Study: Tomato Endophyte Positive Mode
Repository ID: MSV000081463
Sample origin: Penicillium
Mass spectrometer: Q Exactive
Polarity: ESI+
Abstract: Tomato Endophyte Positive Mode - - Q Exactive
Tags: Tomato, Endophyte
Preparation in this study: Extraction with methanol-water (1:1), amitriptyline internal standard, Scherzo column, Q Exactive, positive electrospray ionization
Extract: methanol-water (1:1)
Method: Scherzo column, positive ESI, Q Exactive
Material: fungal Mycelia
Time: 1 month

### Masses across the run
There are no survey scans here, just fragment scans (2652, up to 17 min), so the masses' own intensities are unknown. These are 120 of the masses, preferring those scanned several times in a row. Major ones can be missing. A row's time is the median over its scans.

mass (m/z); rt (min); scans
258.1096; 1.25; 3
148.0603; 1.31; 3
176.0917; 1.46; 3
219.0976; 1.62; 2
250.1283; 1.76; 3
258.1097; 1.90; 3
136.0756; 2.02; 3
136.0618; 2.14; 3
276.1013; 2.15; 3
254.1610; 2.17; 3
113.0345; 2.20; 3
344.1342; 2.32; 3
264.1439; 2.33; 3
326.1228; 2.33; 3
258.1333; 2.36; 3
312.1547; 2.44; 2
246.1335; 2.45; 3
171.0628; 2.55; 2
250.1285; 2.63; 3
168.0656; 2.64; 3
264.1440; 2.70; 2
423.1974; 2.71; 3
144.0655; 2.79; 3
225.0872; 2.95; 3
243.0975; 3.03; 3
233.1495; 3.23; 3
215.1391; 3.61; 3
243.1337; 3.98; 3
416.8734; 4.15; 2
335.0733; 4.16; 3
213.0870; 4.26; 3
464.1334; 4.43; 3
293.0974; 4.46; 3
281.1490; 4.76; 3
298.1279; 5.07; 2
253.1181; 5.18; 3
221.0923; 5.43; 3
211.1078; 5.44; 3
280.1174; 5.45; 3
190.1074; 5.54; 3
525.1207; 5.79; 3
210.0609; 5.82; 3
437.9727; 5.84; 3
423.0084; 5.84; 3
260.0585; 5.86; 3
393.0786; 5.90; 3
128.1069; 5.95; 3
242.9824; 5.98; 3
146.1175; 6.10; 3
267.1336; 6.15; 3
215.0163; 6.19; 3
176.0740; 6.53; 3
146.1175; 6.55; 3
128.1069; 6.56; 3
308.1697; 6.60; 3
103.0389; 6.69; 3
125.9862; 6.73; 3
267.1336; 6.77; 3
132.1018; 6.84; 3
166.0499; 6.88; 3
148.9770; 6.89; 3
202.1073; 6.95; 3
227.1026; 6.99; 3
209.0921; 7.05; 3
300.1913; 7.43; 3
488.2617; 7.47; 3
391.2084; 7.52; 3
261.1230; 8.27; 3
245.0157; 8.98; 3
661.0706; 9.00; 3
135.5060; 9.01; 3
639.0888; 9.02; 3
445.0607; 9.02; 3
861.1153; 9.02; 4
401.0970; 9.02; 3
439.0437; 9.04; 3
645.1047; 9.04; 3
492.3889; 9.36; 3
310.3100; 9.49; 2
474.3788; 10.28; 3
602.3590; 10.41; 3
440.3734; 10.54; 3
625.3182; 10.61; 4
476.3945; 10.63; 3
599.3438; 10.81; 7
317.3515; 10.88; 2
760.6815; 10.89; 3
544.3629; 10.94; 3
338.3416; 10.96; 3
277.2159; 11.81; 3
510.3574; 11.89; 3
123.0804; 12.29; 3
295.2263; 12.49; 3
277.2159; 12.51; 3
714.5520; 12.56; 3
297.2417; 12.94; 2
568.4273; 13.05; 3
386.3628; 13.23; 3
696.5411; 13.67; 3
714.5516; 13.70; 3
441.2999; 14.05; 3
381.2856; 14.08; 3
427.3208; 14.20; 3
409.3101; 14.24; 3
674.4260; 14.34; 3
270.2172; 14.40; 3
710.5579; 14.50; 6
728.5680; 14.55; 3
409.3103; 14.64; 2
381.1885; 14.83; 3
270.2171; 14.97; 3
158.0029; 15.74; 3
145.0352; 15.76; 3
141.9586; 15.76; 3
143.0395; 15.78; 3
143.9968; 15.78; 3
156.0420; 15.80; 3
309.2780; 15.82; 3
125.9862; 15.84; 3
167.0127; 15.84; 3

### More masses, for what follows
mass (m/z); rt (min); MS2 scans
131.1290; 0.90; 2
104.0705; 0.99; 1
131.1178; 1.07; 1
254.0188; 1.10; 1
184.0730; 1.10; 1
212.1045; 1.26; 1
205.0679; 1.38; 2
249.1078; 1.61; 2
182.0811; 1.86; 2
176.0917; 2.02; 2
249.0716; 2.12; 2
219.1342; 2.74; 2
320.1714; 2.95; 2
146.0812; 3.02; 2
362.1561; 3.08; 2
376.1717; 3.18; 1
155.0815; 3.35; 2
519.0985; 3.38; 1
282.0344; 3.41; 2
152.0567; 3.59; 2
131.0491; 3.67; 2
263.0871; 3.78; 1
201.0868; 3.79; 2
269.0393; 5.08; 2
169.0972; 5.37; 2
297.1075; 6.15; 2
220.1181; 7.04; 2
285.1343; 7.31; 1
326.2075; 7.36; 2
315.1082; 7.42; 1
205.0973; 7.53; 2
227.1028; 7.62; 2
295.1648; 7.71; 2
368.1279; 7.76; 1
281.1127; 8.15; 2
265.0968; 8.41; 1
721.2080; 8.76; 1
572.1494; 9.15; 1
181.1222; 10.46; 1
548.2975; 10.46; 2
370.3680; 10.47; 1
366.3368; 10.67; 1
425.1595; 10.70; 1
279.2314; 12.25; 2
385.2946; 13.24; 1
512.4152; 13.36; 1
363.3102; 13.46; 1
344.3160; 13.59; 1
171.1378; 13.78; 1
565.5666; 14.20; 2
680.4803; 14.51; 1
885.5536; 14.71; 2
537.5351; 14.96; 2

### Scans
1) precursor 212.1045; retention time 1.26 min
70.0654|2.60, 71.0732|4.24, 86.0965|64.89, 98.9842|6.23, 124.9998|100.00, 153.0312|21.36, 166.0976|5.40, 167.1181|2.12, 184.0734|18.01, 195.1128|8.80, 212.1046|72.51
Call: [M]+ of C7H19NO4P, probably 2-[ethoxy(hydroxy)phosphoryl]oxyethyl-trimethylazanium, CCOP(=O)(O)OCC[N+](C)(C)C. Confidence 0.77.
Peaks:
  212.1046 = precursor
  184.0734 = C5H15NO4P+ phosphocholine head group
  153.0312 = C4H10O4P+ (loss of C3H9N)
  124.9998 = C2H6O4P+ (loss of C5H13N)
  98.9842 = H4O4P+ (loss of C7H15N)
  86.0965 = C5H12N+ (loss of C2H7O4P)
Candidates for C7H19NO4P [M]+, with the chance of each:
  77% 2-[ethoxy(hydroxy)phosphoryl]oxyethyl-trimethylazanium, CCOP(=O)(O)OCC[N+](C)(C)C
  23% not listed

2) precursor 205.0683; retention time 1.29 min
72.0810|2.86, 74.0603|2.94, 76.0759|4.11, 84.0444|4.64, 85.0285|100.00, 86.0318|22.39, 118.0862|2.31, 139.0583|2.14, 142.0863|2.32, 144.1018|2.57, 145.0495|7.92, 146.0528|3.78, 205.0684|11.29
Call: [M+Na]+ of C6H14O6; probably Mannitol, OCC(O)C(O)C(O)C(O)CO or a near isomer. Confidence 0.79.
Peaks:
  205.0684 = precursor
  145.0495 = C6H9O4+
  85.0285 = C4H5O2+

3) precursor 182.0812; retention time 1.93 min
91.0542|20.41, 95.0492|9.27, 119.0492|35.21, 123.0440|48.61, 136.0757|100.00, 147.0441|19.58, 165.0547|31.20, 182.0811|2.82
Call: Putatively Tyrosine (C9H11NO3, [M+H]+): c1cc(O)ccc1CC(N)C(=O)O. Belongs to Organic acids and derivatives / Carboxylic acids and derivatives.
Peaks:
  182.0811 = precursor
  165.0547 = C9H9O3+ (loss of NH3)
  147.0441 = C9H7O2+ (loss of H2O + NH3)
  136.0757 = C8H10NO+ (loss of CH2O2)
  123.0440 = C7H7O2+ (loss of C2H5NO)
  119.0492 = C8H7O+ (loss of CH5NO2)
  95.0492 = C6H7O+ (loss of C3H5NO2)
  91.0542 = C7H7+ (loss of C2H5NO3)

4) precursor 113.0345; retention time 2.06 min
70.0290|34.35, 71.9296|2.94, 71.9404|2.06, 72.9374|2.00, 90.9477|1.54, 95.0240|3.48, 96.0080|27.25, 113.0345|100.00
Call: [M+H]+ of Uracil (C4H4N2O2); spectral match. O=c1cc[nH]c(=O)[nH]1 Regioisomers cannot be ruled out by MS2. Compound class: Organoheterocyclic compounds / Diazines.
Peaks:
  113.0345 = precursor
  96.0080 = C4H2NO2+ (loss of NH3)
  95.0240 = C4H3N2O+ (loss of H2O)
  70.0290 = C3H4NO+ (loss of HNCO)

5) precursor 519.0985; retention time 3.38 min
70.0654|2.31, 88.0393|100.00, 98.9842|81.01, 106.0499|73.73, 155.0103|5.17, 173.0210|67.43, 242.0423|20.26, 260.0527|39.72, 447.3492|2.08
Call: [2M+H]+ of C6H14NO8P; best candidate, uncertain: glycero-3-phosphoserine, NC(COP(=O)(O)OCC(O)CO)C(=O)O. Confidence 0.68. Class: Glycerophospholipids. This ion alone may not settle the call.
Peaks:
  260.0527 = C6H15NO8P+
  242.0423 = C6H13NO7P+
  173.0210 = C3H10O6P+
  155.0103 = C3H8O5P+
  106.0499 = C3H8NO3+
  98.9842 = H4O4P+
  88.0393 = C3H6NO2+

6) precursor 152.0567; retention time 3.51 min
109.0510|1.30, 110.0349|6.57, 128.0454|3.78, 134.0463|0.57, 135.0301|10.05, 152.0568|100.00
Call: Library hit: guanine; C5H5N5O; [M+H]+; Nc1nc(=O)c2[nH]cnc2[nH]1. No standard was run, so an isomer is possible. Class: Organoheterocyclic compounds / Imidazopyrimidines.
Peaks:
  152.0568 = precursor
  135.0301 = C5H3N4O+ (loss of NH3)
  134.0463 = C5H4N5+ (loss of H2O)
  110.0349 = C4H4N3O+ (loss of CH2N2)
  109.0510 = C4H5N4+ (loss of HNCO)

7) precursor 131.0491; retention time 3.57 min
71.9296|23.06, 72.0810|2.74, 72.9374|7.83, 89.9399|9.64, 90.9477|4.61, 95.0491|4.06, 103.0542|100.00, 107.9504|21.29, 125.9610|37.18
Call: Neutral formula C9H8O2 ([M+H-H2O]+); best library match Cinnamic acid, SMILES O=C(O)C=Cc1ccccc1. No standard was run, so an isomer is possible. Compound class: Cinnamic acids and derivatives.
Peaks:
  103.0542 = C8H7+ (loss of CO)

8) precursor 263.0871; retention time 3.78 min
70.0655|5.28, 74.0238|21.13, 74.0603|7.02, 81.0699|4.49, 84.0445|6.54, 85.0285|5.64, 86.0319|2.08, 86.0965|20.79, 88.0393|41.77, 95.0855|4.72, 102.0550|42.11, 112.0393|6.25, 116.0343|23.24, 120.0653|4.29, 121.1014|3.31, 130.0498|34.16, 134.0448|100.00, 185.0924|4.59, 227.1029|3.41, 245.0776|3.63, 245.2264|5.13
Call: [M+H]+ of C9H14N2O7; best candidate, uncertain: Glutamylaspartate, NC(CCC(=O)NC(CC(=O)O)C(=O)O)C(=O)O. Confidence 0.61. Class: Carboxylic acids and derivatives.
Peaks:
  185.0924 = C8H13N2O3+ (loss of CH2O4)
  134.0448 = C4H8NO4+ (loss of C5H7NO3)
  130.0498 = C5H8NO3+ (loss of C4H7NO4)
  120.0653 = C4H10NO3+ (loss of C5H5NO4)
  116.0343 = C4H6NO3+ (loss of C5H9NO4)
  112.0393 = C5H6NO2+ (loss of C4H9NO5)
  102.0550 = C4H8NO2+ (loss of C5H7NO5)
  95.0855 = C7H11+ (loss of C2H4N2O7)
  88.0393 = C3H6NO2+ (loss of C6H9NO5)
  86.0965 = C5H12N+ (loss of C4H3NO7)
  85.0285 = C4H5O2+ (loss of C5H10N2O5)
  84.0445 = C4H6NO+ (loss of C5H9NO6)
  81.0699 = C6H9+ (loss of C3H6N2O7)
  74.0603 = C3H8NO+ (loss of C6H7NO6)
  74.0238 = C2H4NO2+ (loss of C7H11NO5)
  70.0655 = C4H8N+ (loss of C5H7NO7)
Candidates for C9H14N2O7 [M+H]+, with the chance of each:
  61% Glutamylaspartate, NC(CCC(=O)NC(CC(=O)O)C(=O)O)C(=O)O
  39% not listed

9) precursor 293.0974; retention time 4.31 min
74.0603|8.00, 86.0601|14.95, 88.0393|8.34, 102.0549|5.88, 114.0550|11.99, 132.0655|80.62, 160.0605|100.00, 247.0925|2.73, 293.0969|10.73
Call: C10H16N2O8, seen as [M+H]+. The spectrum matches EDTA, O=C(O)CN(CCN(CC(=O)O)CC(=O)O)CC(=O)O (MSI level 2). Isomers are not excluded. Class: Organic acids and derivatives / Carboxylic acids and derivatives.
Peaks:
  293.0969 = precursor
  247.0925 = C9H15N2O6+ (loss of CH2O2)
  160.0605 = C6H10NO4+ (loss of C4H7NO4)
  132.0655 = C5H10NO3+ (loss of C5H7NO5)
  114.0550 = C5H8NO2+ (loss of C5H9NO6)
  102.0549 = C4H8NO2+ (loss of C6H9NO6)
  88.0393 = C3H6NO2+
  86.0601 = C4H8NO+
  74.0603 = C3H8NO+

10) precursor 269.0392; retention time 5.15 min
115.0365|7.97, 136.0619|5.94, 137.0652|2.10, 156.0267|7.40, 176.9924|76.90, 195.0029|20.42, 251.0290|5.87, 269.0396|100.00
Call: [M+Na]+ of C6H15O8P; best candidate, uncertain: glycero-3-phospho-(1'-glycerol), O=P(O)(OCC(O)CO)OCC(O)CO. Confidence 0.51.
Peaks:
  269.0396 = precursor
  251.0290 = C6H13NaO7P+ (loss of H2O)
  195.0029 = C3H9NaO6P+ (loss of C3H6O2)
  176.9924 = C3H7NaO5P+ (loss of C3H8O3)
  115.0365 = C3H8NaO3+ (loss of C3H7O5P)
Candidates for C6H15O8P [M+Na]+, with the chance of each:
  51% glycero-3-phospho-(1'-glycerol), O=P(O)(OCC(O)CO)OCC(O)CO
  7% bis(1,3-dihydroxypropan-2-yl) hydrogen phosphate, O=P(O)(OC(CO)CO)OC(CO)CO
  4% O=P(O)(OCC(O)CO)OC(CO)CO
  38% not listed

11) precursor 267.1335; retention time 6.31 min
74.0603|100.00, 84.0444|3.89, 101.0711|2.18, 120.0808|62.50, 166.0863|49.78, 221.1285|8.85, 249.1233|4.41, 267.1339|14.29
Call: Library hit: H-Thr-Phe-OH; C13H18N2O4; [M+H]+; c1cccc(CC(NC(=O)C(N)C(C)O)C(=O)O)c1. Belongs to Carboxylic acids and derivatives.
Peaks:
  267.1339 = precursor
  249.1233 = C13H17N2O3+ (loss of H2O)
  221.1285 = C12H17N2O2+ (loss of CH2O2)
  166.0863 = C9H12NO2+ (loss of C4H7NO2)
  120.0808 = C8H10N+ phenylalanine immonium
  101.0711 = C4H9N2O+ (loss of C9H10O3)
  84.0444 = C4H6NO+ (loss of C9H13NO3)
  74.0603 = C3H8NO+ (loss of C10H11NO3)

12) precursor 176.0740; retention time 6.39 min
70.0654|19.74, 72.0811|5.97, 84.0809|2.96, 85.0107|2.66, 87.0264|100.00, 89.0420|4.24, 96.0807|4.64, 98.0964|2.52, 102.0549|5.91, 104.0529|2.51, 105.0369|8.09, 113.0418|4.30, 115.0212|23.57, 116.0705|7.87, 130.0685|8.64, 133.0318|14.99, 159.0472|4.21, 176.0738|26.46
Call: [M+H]+ of C7H13NO2S; best candidate, uncertain: 2,5,5-trimethylthiazolidine-4-carboxylic acid, CC1NC(C(=O)O)C(C)(C)S1. Confidence 0.66. Class: Carboxylic acids and derivatives.
Peaks:
  176.0738 = precursor
  159.0472 = C7H11O2S+ (loss of NH3)
  133.0318 = C5H9O2S+ (loss of C2H5N)
  130.0685 = C6H12NS+ (loss of CH2O2)
  116.0705 = C5H10NO2+ (loss of C2H4S)
  115.0212 = C5H7OS+ (loss of C2H7NO)
  113.0418 = C6H9S+ (loss of CH5NO2)
  105.0369 = C4H9OS+ (loss of C3H5NO)
  102.0549 = C4H8NO2+ (loss of C3H6S)
  96.0807 = C6H10N+ (loss of CH4O2S)
  89.0420 = C4H9S+ (loss of C3H5NO2)
  87.0264 = C4H7S+ (loss of C3H7NO2)
  72.0811 = C4H10N+ (loss of C3H4O2S)
  70.0654 = C4H8N+ (loss of C3H6O2S)
Candidates for C7H13NO2S [M+H]+, with the chance of each:
  66% 2,5,5-trimethylthiazolidine-4-carboxylic acid, CC1NC(C(=O)O)C(C)(C)S1
  4% 5,6-dimethylthiomorpholine-3-carboxylic acid, CC1NC(C(=O)O)CSC1C
  30% not listed

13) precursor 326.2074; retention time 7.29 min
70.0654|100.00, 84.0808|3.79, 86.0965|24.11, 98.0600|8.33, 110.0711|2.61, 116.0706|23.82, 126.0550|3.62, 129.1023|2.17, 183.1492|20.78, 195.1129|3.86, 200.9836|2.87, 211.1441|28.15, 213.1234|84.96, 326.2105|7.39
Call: [M+H]+ of C16H27N3O4; a weak lead is Ile-Pro-Pro, CCC(C)C(N)C(=O)N1CCCC1C(=O)N1CCCC1C(=O)O or something close to it. Confidence 0.57. Class: Polypeptides.
Peaks:
  326.2105 = precursor
  213.1234 = C10H17N2O3+ (loss of C6H11NO)
  211.1441 = C11H19N2O2+ (loss of C5H9NO2)
  183.1492 = C10H19N2O+ (loss of C6H9NO3)
  116.0706 = C5H10NO2+
  98.0600 = C5H8NO+
  86.0965 = C5H12N+
  70.0654 = C4H8N+

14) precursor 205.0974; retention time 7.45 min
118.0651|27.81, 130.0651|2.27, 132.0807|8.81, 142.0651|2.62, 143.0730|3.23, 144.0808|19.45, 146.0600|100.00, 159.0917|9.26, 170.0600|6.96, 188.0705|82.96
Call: Tryptophan, C11H12N2O2, [M+H]+, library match (level 2). SMILES NC(Cc1c[nH]c2ccccc12)C(=O)O Isomers are not excluded. Class: Organoheterocyclic compounds > Indoles and derivatives.
Peaks:
  188.0705 = C11H10NO2+ (loss of NH3)
  170.0600 = C11H8NO+ (loss of H2O + NH3)
  159.0917 = C10H11N2+ tryptophan immonium
  146.0600 = C9H8NO+ (loss of C2H5NO)
  144.0808 = C10H10N+ (loss of CH3NO2)
  142.0651 = C10H8N+ (loss of CH5NO2)
  132.0807 = C9H10N+ (loss of C2H3NO2)
  130.0651 = C9H8N+ indolylmethyl (quinolinium)
  118.0651 = C8H8N+ (loss of C3H5NO2)

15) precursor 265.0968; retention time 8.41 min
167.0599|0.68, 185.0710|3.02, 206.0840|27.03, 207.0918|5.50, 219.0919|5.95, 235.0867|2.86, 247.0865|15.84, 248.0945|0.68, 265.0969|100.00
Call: [M+H]+ of C16H12N2O2, probably Perlolyrine, OCc1ccc(-c2nccc3c2[nH]c2ccccc23)o1. Confidence 0.74.
Peaks:
  265.0969 = precursor
  247.0865 = C16H11N2O+ (loss of H2O)
  235.0867 = C15H11N2O+ (loss of CH2O)
  219.0919 = C15H11N2+ (loss of CH2O2)
  207.0918 = C14H11N2+ (loss of C2H2O2)
  206.0840 = C14H10N2+•
  185.0710 = C11H9N2O+ (loss of C5H4O)
Candidates for C16H12N2O2 [M+H]+, with the chance of each:
  74% Perlolyrine, OCc1ccc(-c2nccc3c2[nH]c2ccccc23)o1
  26% not listed

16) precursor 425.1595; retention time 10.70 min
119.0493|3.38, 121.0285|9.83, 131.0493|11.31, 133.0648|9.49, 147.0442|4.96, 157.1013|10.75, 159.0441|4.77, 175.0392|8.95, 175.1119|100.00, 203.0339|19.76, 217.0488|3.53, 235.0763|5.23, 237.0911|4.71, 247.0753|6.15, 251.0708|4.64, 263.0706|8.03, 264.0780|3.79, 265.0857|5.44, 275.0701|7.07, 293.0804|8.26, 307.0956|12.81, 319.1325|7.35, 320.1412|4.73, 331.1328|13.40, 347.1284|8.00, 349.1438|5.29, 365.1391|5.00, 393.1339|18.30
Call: [M+H]+ of C24H24O7; a weak lead is Butyrolactone I, COC(=O)C1(Cc2ccc(O)c(CC=C(C)C)c2)OC(=O)C(O)=C1c1ccc(O)cc1 or something close to it. Confidence 0.67.
Peaks:
  393.1339 = C23H21O6+ (loss of CH4O)
  365.1391 = C22H21O5+ (loss of C2H4O2)
  349.1438 = C22H21O4+ (loss of C2H4O3)
  347.1284 = C22H19O4+ (loss of C2H6O3)
  331.1328 = C22H19O3+ (loss of C2H6O4)
  319.1325 = C21H19O3+ (loss of C3H6O4)
  307.0956 = C19H15O4+ (loss of C5H10O3)
  293.0804 = C18H13O4+ (loss of C6H12O3)
  275.0701 = C18H11O3+ (loss of C6H14O4)
  265.0857 = C17H13O3+ (loss of C7H12O4)
  263.0706 = C17H11O3+ (loss of C7H14O4)
  251.0708 = C16H11O3+ (loss of C8H14O4)
  247.0753 = C17H11O2+ (loss of C7H14O5)
  237.0911 = C16H13O2+ (loss of C8H12O5)
  235.0763 = C16H11O2+ (loss of C8H14O5)
  203.0339 = C11H7O4+
  175.1119 = C12H15O+
  175.0392 = C10H7O3+
  159.0441 = C10H7O2+
  157.1013 = C12H13+
  147.0442 = C9H7O2+
  133.0648 = C9H9O+
  131.0493 = C9H7O+
  121.0285 = C7H5O2+

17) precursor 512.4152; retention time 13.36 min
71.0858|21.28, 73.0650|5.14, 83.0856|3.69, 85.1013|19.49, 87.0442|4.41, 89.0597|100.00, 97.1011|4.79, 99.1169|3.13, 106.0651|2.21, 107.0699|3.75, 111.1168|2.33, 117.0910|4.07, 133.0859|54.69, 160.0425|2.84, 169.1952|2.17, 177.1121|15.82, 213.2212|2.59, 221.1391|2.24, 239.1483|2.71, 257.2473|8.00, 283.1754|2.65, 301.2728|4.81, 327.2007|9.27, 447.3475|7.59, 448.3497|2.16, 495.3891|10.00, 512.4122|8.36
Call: [M+NH4]+ of C26H54O8; a weak lead is Dodecylheptaglycol, CCCCCCCCCCCCOCCOCCOCCOCCOCCOCCOCCO or something close to it. Confidence 0.70. Class: Organooxygen compounds.
Peaks:
  512.4122 = precursor
  495.3891 = C26H55O8+ (loss of NH3)
  327.2007 = C14H31O8+ (loss of C12H27N)
  257.2473 = C16H33O2+
  177.1121 = C8H17O4+
  133.0859 = C6H13O3+
  117.0910 = C6H13O2+
  97.1011 = C7H13+
  89.0597 = C4H9O2+
  87.0442 = C4H7O2+
  85.1013 = C6H13+
  73.0650 = C4H9O+
  71.0858 = C5H11+

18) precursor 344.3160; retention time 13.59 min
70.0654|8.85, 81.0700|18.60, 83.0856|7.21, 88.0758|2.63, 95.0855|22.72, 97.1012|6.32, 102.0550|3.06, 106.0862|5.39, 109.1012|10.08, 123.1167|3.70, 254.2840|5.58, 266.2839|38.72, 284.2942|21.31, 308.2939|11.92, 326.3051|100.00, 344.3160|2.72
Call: Tentatively the lipid Cer 20:0;O2 (C20H41NO3, [M+H]+). Confidence 0.59.
Peaks:
  344.3160 = precursor
  326.3051 = C20H40NO2+ (loss of H2O)
  308.2939 = C20H38NO+ (loss of 2 H2O)
  284.2942 = C18H38NO+ (loss of C2H4O2)
  266.2839 = C18H36N+ (loss of C2H6O3)
  254.2840 = C17H36N+ (loss of C3H6O3)
  109.1012 = C8H13+
  106.0862 = C4H12NO2+
  97.1012 = C7H13+
  95.0855 = C7H11+
  83.0856 = C6H11+
  81.0700 = C6H9+
  70.0654 = C4H8N+

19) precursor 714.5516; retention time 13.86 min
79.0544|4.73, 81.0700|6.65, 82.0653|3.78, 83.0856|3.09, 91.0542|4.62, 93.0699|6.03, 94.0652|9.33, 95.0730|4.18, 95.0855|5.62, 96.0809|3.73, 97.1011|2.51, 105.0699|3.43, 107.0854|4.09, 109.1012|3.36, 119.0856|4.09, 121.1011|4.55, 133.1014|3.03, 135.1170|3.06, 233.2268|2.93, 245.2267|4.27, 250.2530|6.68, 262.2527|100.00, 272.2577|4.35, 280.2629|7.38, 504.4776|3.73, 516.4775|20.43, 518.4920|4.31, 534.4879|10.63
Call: Tentatively the lipid HexCer 34:2;O3 (C40H75NO9, [M+H]+). Confidence 0.62.
Peaks:
  534.4879 = C34H64NO3+ (loss of C6H12O6)
  518.4920 = C34H64NO2+ (loss of C6H12O7)
  516.4775 = C34H62NO2+ (loss of C6H14O7)
  280.2629 = C18H34NO+
  272.2577 = C16H34NO2+
  262.2527 = C18H32N+
  250.2530 = C17H32N+
  245.2267 = C18H29+
  121.1011 = C9H13+
  119.0856 = C9H11+
  107.0854 = C8H11+
  95.0855 = C7H11+
  94.0652 = C6H8N+
  93.0699 = C7H9+
  91.0542 = C7H7+
  81.0700 = C6H9+
  79.0544 = C6H7+

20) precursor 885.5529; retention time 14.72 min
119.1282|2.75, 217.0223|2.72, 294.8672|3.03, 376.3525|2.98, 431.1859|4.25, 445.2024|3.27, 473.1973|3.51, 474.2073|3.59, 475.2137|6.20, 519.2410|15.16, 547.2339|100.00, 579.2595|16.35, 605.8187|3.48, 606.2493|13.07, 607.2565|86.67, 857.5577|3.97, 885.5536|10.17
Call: [M+H]+ of C55H72N4O6; a weak lead is Pheophytin-b, C=Cc1c(C)c2cc3nc(c4c5[nH]c(cc6nc(cc1[nH]2)C(C=O)=C6CC)c(C)c5C(=O)C4C(=O)OC)C(CCC(=O)OCC=C(C)CCCC(C)CCCC(C)CCCC(C)C)C3C or something close to it. Confidence 0.65. Class: Tetrapyrroles and derivatives.
Peaks:
  885.5536 = precursor
  607.2565 = C35H35N4O6+
  606.2493 = C35H34N4O6+•
  579.2595 = C34H35N4O5+
  547.2339 = C33H31N4O4+

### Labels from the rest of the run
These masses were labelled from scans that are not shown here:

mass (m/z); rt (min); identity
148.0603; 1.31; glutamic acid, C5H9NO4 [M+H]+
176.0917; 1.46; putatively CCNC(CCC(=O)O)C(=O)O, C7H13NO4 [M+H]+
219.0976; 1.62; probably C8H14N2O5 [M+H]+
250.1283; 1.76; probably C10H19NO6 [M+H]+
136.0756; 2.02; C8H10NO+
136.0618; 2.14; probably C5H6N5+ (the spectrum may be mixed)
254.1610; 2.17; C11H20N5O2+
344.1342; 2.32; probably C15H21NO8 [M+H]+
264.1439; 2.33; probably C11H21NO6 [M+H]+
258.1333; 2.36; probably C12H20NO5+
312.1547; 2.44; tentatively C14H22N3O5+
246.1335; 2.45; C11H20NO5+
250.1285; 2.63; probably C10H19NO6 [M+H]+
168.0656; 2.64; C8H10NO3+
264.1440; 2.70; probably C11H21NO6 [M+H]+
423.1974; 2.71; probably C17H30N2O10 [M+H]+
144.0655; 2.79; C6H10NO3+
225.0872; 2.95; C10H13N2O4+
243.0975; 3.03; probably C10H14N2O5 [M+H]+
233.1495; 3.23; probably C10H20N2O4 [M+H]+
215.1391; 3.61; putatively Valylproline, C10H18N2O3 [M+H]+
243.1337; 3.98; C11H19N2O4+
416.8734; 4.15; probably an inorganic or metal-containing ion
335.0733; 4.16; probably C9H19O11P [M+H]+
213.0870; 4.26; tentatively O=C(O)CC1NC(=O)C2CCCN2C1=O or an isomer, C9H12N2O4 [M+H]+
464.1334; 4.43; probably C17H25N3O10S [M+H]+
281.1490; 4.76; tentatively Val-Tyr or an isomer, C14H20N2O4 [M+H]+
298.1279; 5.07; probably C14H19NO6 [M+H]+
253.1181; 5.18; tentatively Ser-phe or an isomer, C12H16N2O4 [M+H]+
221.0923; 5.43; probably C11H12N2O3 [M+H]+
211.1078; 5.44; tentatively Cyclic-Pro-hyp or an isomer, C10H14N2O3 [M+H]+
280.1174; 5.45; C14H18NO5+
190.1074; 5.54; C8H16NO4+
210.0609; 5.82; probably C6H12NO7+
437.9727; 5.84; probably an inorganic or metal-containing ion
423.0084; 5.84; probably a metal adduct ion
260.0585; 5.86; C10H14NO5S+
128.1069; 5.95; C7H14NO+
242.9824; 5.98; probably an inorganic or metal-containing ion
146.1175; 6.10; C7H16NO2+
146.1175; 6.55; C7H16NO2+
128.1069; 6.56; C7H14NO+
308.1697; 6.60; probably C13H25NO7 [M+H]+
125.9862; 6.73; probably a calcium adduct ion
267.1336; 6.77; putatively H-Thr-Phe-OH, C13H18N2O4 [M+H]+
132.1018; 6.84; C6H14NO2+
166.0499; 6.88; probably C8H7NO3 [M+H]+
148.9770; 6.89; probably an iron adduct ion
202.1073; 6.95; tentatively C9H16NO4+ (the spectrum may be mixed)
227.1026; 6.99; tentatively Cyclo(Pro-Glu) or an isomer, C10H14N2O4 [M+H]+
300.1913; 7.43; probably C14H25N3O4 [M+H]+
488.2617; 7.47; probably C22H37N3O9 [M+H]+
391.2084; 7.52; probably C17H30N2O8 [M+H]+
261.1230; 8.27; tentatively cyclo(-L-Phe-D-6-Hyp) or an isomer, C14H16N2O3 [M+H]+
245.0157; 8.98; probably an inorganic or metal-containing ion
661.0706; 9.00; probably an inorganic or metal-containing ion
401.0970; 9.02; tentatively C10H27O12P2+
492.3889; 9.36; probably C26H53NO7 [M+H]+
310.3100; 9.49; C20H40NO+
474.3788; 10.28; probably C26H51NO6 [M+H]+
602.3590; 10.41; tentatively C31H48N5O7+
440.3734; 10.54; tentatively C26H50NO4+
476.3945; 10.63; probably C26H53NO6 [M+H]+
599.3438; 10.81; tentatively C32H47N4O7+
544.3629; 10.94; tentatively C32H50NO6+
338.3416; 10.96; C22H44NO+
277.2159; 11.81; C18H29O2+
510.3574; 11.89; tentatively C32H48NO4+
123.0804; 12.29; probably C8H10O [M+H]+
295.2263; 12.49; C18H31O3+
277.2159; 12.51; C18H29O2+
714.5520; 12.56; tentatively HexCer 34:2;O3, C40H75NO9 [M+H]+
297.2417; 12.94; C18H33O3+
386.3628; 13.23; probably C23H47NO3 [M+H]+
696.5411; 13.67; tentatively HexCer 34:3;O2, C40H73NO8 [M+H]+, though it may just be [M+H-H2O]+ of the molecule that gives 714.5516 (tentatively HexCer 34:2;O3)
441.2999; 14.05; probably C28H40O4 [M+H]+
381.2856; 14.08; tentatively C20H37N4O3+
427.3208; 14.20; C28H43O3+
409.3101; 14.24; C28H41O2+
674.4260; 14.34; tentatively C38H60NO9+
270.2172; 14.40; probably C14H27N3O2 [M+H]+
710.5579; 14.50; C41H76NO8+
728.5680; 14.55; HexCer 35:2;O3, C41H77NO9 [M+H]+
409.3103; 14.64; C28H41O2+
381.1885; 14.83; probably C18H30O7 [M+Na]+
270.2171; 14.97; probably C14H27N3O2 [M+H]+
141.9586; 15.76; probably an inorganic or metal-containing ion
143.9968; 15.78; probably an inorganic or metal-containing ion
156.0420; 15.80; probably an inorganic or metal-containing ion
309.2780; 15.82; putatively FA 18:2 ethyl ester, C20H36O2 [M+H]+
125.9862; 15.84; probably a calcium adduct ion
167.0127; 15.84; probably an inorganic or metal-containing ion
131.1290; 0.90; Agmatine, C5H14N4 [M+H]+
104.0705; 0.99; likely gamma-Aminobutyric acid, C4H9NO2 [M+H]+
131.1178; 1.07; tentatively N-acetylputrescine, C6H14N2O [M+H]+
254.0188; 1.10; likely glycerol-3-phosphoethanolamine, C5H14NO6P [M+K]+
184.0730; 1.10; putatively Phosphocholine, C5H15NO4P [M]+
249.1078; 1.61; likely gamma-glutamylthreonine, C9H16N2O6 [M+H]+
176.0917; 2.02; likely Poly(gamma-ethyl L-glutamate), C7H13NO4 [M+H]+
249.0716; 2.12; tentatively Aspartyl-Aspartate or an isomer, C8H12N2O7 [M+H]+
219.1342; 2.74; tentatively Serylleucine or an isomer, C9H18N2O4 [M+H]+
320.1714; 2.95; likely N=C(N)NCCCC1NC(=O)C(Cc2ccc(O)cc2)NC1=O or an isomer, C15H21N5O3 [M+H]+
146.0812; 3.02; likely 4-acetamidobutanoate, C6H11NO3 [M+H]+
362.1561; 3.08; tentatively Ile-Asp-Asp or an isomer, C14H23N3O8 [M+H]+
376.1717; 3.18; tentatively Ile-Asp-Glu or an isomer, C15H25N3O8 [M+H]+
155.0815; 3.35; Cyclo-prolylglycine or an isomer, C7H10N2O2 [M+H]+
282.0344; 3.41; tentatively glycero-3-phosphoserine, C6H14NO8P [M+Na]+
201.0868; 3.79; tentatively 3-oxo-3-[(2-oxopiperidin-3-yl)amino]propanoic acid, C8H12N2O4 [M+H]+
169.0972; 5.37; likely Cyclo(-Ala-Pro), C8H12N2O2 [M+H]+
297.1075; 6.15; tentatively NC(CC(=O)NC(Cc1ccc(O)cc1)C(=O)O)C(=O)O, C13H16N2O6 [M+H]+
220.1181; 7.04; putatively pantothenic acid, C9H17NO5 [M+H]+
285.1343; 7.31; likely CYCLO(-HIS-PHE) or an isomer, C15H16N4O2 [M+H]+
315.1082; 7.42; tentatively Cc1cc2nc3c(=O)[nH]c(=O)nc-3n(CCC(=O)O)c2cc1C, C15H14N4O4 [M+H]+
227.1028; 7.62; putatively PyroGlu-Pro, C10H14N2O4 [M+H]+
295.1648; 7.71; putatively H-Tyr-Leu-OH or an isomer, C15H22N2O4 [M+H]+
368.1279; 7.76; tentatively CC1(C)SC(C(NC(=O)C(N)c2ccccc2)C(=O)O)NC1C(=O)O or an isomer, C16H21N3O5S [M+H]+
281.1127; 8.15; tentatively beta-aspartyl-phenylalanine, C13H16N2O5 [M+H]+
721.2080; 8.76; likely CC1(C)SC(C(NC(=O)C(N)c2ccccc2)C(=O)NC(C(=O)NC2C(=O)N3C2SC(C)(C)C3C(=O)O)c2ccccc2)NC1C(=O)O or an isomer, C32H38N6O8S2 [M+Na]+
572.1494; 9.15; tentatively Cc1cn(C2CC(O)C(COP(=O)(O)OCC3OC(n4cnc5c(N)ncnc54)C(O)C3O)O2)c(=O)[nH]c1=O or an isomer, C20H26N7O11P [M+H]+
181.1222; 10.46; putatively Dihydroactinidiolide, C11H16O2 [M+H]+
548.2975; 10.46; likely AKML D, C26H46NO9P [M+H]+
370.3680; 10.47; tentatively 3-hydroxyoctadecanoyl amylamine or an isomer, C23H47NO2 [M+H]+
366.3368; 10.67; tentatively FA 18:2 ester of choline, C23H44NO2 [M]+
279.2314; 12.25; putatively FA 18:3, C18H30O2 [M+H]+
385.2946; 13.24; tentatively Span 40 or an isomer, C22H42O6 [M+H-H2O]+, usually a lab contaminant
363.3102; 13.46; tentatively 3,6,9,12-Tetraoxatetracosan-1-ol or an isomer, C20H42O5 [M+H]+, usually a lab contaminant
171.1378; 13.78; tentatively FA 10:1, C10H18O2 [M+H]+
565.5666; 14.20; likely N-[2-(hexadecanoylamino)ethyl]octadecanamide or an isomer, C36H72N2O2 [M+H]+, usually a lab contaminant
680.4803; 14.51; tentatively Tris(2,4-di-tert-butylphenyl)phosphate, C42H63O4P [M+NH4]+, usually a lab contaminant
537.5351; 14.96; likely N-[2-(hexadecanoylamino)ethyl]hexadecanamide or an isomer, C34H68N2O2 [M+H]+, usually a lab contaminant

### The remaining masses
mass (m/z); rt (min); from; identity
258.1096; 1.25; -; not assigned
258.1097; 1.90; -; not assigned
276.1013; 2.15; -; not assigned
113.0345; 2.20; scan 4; putatively Uracil, C4H4N2O2 [M+H]+
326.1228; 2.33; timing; probably [M+H-H2O]+ of the molecule that gives 344.1342 (C15H21NO8)
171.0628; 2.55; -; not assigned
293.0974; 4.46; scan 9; putatively EDTA, C10H16N2O8 [M+H]+, usually a lab contaminant
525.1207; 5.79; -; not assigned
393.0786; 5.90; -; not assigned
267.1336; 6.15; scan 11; putatively H-Thr-Phe-OH, C13H18N2O4 [M+H]+
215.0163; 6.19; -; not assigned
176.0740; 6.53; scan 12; tentatively 2,5,5-trimethylthiazolidine-4-carboxylic acid, C7H13NO2S [M+H]+
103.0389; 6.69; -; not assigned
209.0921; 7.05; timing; probably [M+H-H2O]+ of the molecule that gives 227.1026 (tentatively Cyclo(Pro-Glu) or an isomer)
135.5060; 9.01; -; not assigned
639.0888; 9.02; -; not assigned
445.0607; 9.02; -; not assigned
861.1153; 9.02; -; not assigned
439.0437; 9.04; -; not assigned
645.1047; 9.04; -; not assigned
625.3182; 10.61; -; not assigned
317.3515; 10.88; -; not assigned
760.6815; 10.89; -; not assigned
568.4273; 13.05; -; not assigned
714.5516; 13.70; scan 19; tentatively HexCer 34:2;O3, C40H75NO9 [M+H]+
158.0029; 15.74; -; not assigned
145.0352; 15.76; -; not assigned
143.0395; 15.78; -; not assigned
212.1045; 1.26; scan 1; likely 2-[ethoxy(hydroxy)phosphoryl]oxyethyl-trimethylazanium, C7H19NO4P [M]+
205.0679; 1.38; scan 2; likely Mannitol or an isomer, C6H14O6 [M+Na]+
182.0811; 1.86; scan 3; putatively Tyrosine, C9H11NO3 [M+H]+
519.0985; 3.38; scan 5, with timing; probably [2M+H]+ of the molecule that gives 282.0344 (tentatively glycero-3-phosphoserine)
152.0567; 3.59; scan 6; putatively guanine, C5H5N5O [M+H]+
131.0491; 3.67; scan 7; putatively Cinnamic acid, C9H8O2 [M+H-H2O]+
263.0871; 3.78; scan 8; tentatively Glutamylaspartate, C9H14N2O7 [M+H]+
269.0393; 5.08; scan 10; tentatively glycero-3-phospho-(1'-glycerol), C6H15O8P [M+Na]+
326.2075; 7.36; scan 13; tentatively Ile-Pro-Pro or an isomer, C16H27N3O4 [M+H]+
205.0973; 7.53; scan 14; putatively Tryptophan, C11H12N2O2 [M+H]+
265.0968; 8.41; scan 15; likely Perlolyrine, C16H12N2O2 [M+H]+
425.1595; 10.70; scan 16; tentatively Butyrolactone I or an isomer, C24H24O7 [M+H]+
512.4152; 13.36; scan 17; tentatively Dodecylheptaglycol or an isomer, C26H54O8 [M+NH4]+, usually a lab contaminant
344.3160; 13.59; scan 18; tentatively Cer 20:0;O2, C20H41NO3 [M+H]+
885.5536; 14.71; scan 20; tentatively Pheophytin-b or an isomer, C55H72N4O6 [M+H]+

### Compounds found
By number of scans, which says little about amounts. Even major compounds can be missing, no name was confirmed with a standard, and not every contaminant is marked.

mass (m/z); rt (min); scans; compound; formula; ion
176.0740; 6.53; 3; tentatively 2,5,5-trimethylthiazolidine-4-carboxylic acid; C7H13NO2S; [M+H]+
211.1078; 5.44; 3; tentatively Cyclic-Pro-hyp or an isomer; C10H14N2O3; [M+H]+
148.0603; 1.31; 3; glutamic acid; C5H9NO4; [M+H]+
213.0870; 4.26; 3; tentatively O=C(O)CC1NC(=O)C2CCCN2C1=O or an isomer; C9H12N2O4; [M+H]+
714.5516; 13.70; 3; tentatively HexCer 34:2;O3; C40H75NO9; [M+H]+
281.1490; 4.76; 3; tentatively Val-Tyr or an isomer; C14H20N2O4; [M+H]+
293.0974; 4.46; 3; putatively EDTA, usually a lab contaminant; C10H16N2O8; [M+H]+
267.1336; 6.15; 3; putatively H-Thr-Phe-OH; C13H18N2O4; [M+H]+
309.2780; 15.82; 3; putatively FA 18:2 ethyl ester; C20H36O2; [M+H]+
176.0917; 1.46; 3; putatively CCNC(CCC(=O)O)C(=O)O; C7H13NO4; [M+H]+
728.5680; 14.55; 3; HexCer 35:2;O3; C41H77NO9; [M+H]+
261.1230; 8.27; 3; tentatively cyclo(-L-Phe-D-6-Hyp) or an isomer; C14H16N2O3; [M+H]+
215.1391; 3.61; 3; putatively Valylproline; C10H18N2O3; [M+H]+
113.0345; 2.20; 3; putatively Uracil; C4H4N2O2; [M+H]+
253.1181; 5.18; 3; tentatively Ser-phe or an isomer; C12H16N2O4; [M+H]+
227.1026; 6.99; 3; tentatively Cyclo(Pro-Glu) or an isomer; C10H14N2O4; [M+H]+
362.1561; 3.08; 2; tentatively Ile-Asp-Asp or an isomer; C14H23N3O8; [M+H]+
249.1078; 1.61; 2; likely gamma-glutamylthreonine; C9H16N2O6; [M+H]+
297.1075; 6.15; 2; tentatively NC(CC(=O)NC(Cc1ccc(O)cc1)C(=O)O)C(=O)O; C13H16N2O6; [M+H]+
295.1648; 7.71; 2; putatively H-Tyr-Leu-OH or an isomer; C15H22N2O4; [M+H]+
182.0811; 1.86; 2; putatively Tyrosine; C9H11NO3; [M+H]+
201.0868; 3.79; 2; tentatively 3-oxo-3-[(2-oxopiperidin-3-yl)amino]propanoic acid; C8H12N2O4; [M+H]+
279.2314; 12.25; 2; putatively FA 18:3; C18H30O2; [M+H]+
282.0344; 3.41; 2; tentatively glycero-3-phosphoserine; C6H14NO8P; [M+Na]+
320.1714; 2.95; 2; likely N=C(N)NCCCC1NC(=O)C(Cc2ccc(O)cc2)NC1=O or an isomer; C15H21N5O3; [M+H]+
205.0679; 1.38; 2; likely Mannitol or an isomer; C6H14O6; [M+Na]+
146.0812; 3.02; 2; likely 4-acetamidobutanoate; C6H11NO3; [M+H]+
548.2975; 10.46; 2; likely AKML D; C26H46NO9P; [M+H]+
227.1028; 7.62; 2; putatively PyroGlu-Pro; C10H14N2O4; [M+H]+
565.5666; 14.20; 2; likely N-[2-(hexadecanoylamino)ethyl]octadecanamide or an isomer, usually a lab contaminant; C36H72N2O2; [M+H]+
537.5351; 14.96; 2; likely N-[2-(hexadecanoylamino)ethyl]hexadecanamide or an isomer, usually a lab contaminant; C34H68N2O2; [M+H]+
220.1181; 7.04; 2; putatively pantothenic acid; C9H17NO5; [M+H]+
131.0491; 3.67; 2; putatively Cinnamic acid; C9H8O2; [M+H-H2O]+
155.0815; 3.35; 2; Cyclo-prolylglycine or an isomer; C7H10N2O2; [M+H]+
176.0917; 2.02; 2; likely Poly(gamma-ethyl L-glutamate); C7H13NO4; [M+H]+
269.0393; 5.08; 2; tentatively glycero-3-phospho-(1'-glycerol); C6H15O8P; [M+Na]+
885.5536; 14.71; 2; tentatively Pheophytin-b or an isomer; C55H72N4O6; [M+H]+
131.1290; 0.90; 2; Agmatine; C5H14N4; [M+H]+
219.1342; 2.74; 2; tentatively Serylleucine or an isomer; C9H18N2O4; [M+H]+
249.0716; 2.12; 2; tentatively Aspartyl-Aspartate or an isomer; C8H12N2O7; [M+H]+
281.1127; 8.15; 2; tentatively beta-aspartyl-phenylalanine; C13H16N2O5; [M+H]+
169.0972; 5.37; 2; likely Cyclo(-Ala-Pro); C8H12N2O2; [M+H]+
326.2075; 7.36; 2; tentatively Ile-Pro-Pro or an isomer; C16H27N3O4; [M+H]+
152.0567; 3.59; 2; putatively guanine; C5H5N5O; [M+H]+
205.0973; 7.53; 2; putatively Tryptophan; C11H12N2O2; [M+H]+
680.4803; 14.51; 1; tentatively Tris(2,4-di-tert-butylphenyl)phosphate, usually a lab contaminant; C42H63O4P; [M+NH4]+
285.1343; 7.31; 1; likely CYCLO(-HIS-PHE) or an isomer; C15H16N4O2; [M+H]+
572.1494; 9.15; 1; tentatively Cc1cn(C2CC(O)C(COP(=O)(O)OCC3OC(n4cnc5c(N)ncnc54)C(O)C3O)O2)c(=O)[nH]c1=O or an isomer; C20H26N7O11P; [M+H]+
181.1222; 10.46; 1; putatively Dihydroactinidiolide; C11H16O2; [M+H]+
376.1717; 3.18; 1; tentatively Ile-Asp-Glu or an isomer; C15H25N3O8; [M+H]+
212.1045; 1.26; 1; likely 2-[ethoxy(hydroxy)phosphoryl]oxyethyl-trimethylazanium; C7H19NO4P; [M]+
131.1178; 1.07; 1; tentatively N-acetylputrescine; C6H14N2O; [M+H]+
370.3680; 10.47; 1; tentatively 3-hydroxyoctadecanoyl amylamine or an isomer; C23H47NO2; [M+H]+
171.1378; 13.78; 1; tentatively FA 10:1; C10H18O2; [M+H]+
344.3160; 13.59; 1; tentatively Cer 20:0;O2; C20H41NO3; [M+H]+
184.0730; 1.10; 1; putatively Phosphocholine; C5H15NO4P; [M]+
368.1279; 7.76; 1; tentatively CC1(C)SC(C(NC(=O)C(N)c2ccccc2)C(=O)O)NC1C(=O)O or an isomer; C16H21N3O5S; [M+H]+
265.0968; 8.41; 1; likely Perlolyrine; C16H12N2O2; [M+H]+
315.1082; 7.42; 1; tentatively Cc1cc2nc3c(=O)[nH]c(=O)nc-3n(CCC(=O)O)c2cc1C; C15H14N4O4; [M+H]+
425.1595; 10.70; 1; tentatively Butyrolactone I or an isomer; C24H24O7; [M+H]+
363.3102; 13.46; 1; tentatively 3,6,9,12-Tetraoxatetracosan-1-ol or an isomer, usually a lab contaminant; C20H42O5; [M+H]+
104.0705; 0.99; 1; likely gamma-Aminobutyric acid; C4H9NO2; [M+H]+
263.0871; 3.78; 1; tentatively Glutamylaspartate; C9H14N2O7; [M+H]+
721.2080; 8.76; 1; likely CC1(C)SC(C(NC(=O)C(N)c2ccccc2)C(=O)NC(C(=O)NC2C(=O)N3C2SC(C)(C)C3C(=O)O)c2ccccc2)NC1C(=O)O or an isomer; C32H38N6O8S2; [M+Na]+
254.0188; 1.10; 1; likely glycerol-3-phosphoethanolamine; C5H14NO6P; [M+K]+
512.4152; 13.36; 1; tentatively Dodecylheptaglycol or an isomer, usually a lab contaminant; C26H54O8; [M+NH4]+
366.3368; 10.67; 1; tentatively FA 18:2 ester of choline; C23H44NO2; [M]+
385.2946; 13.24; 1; tentatively Span 40 or an isomer, usually a lab contaminant; C22H42O6; [M+H-H2O]+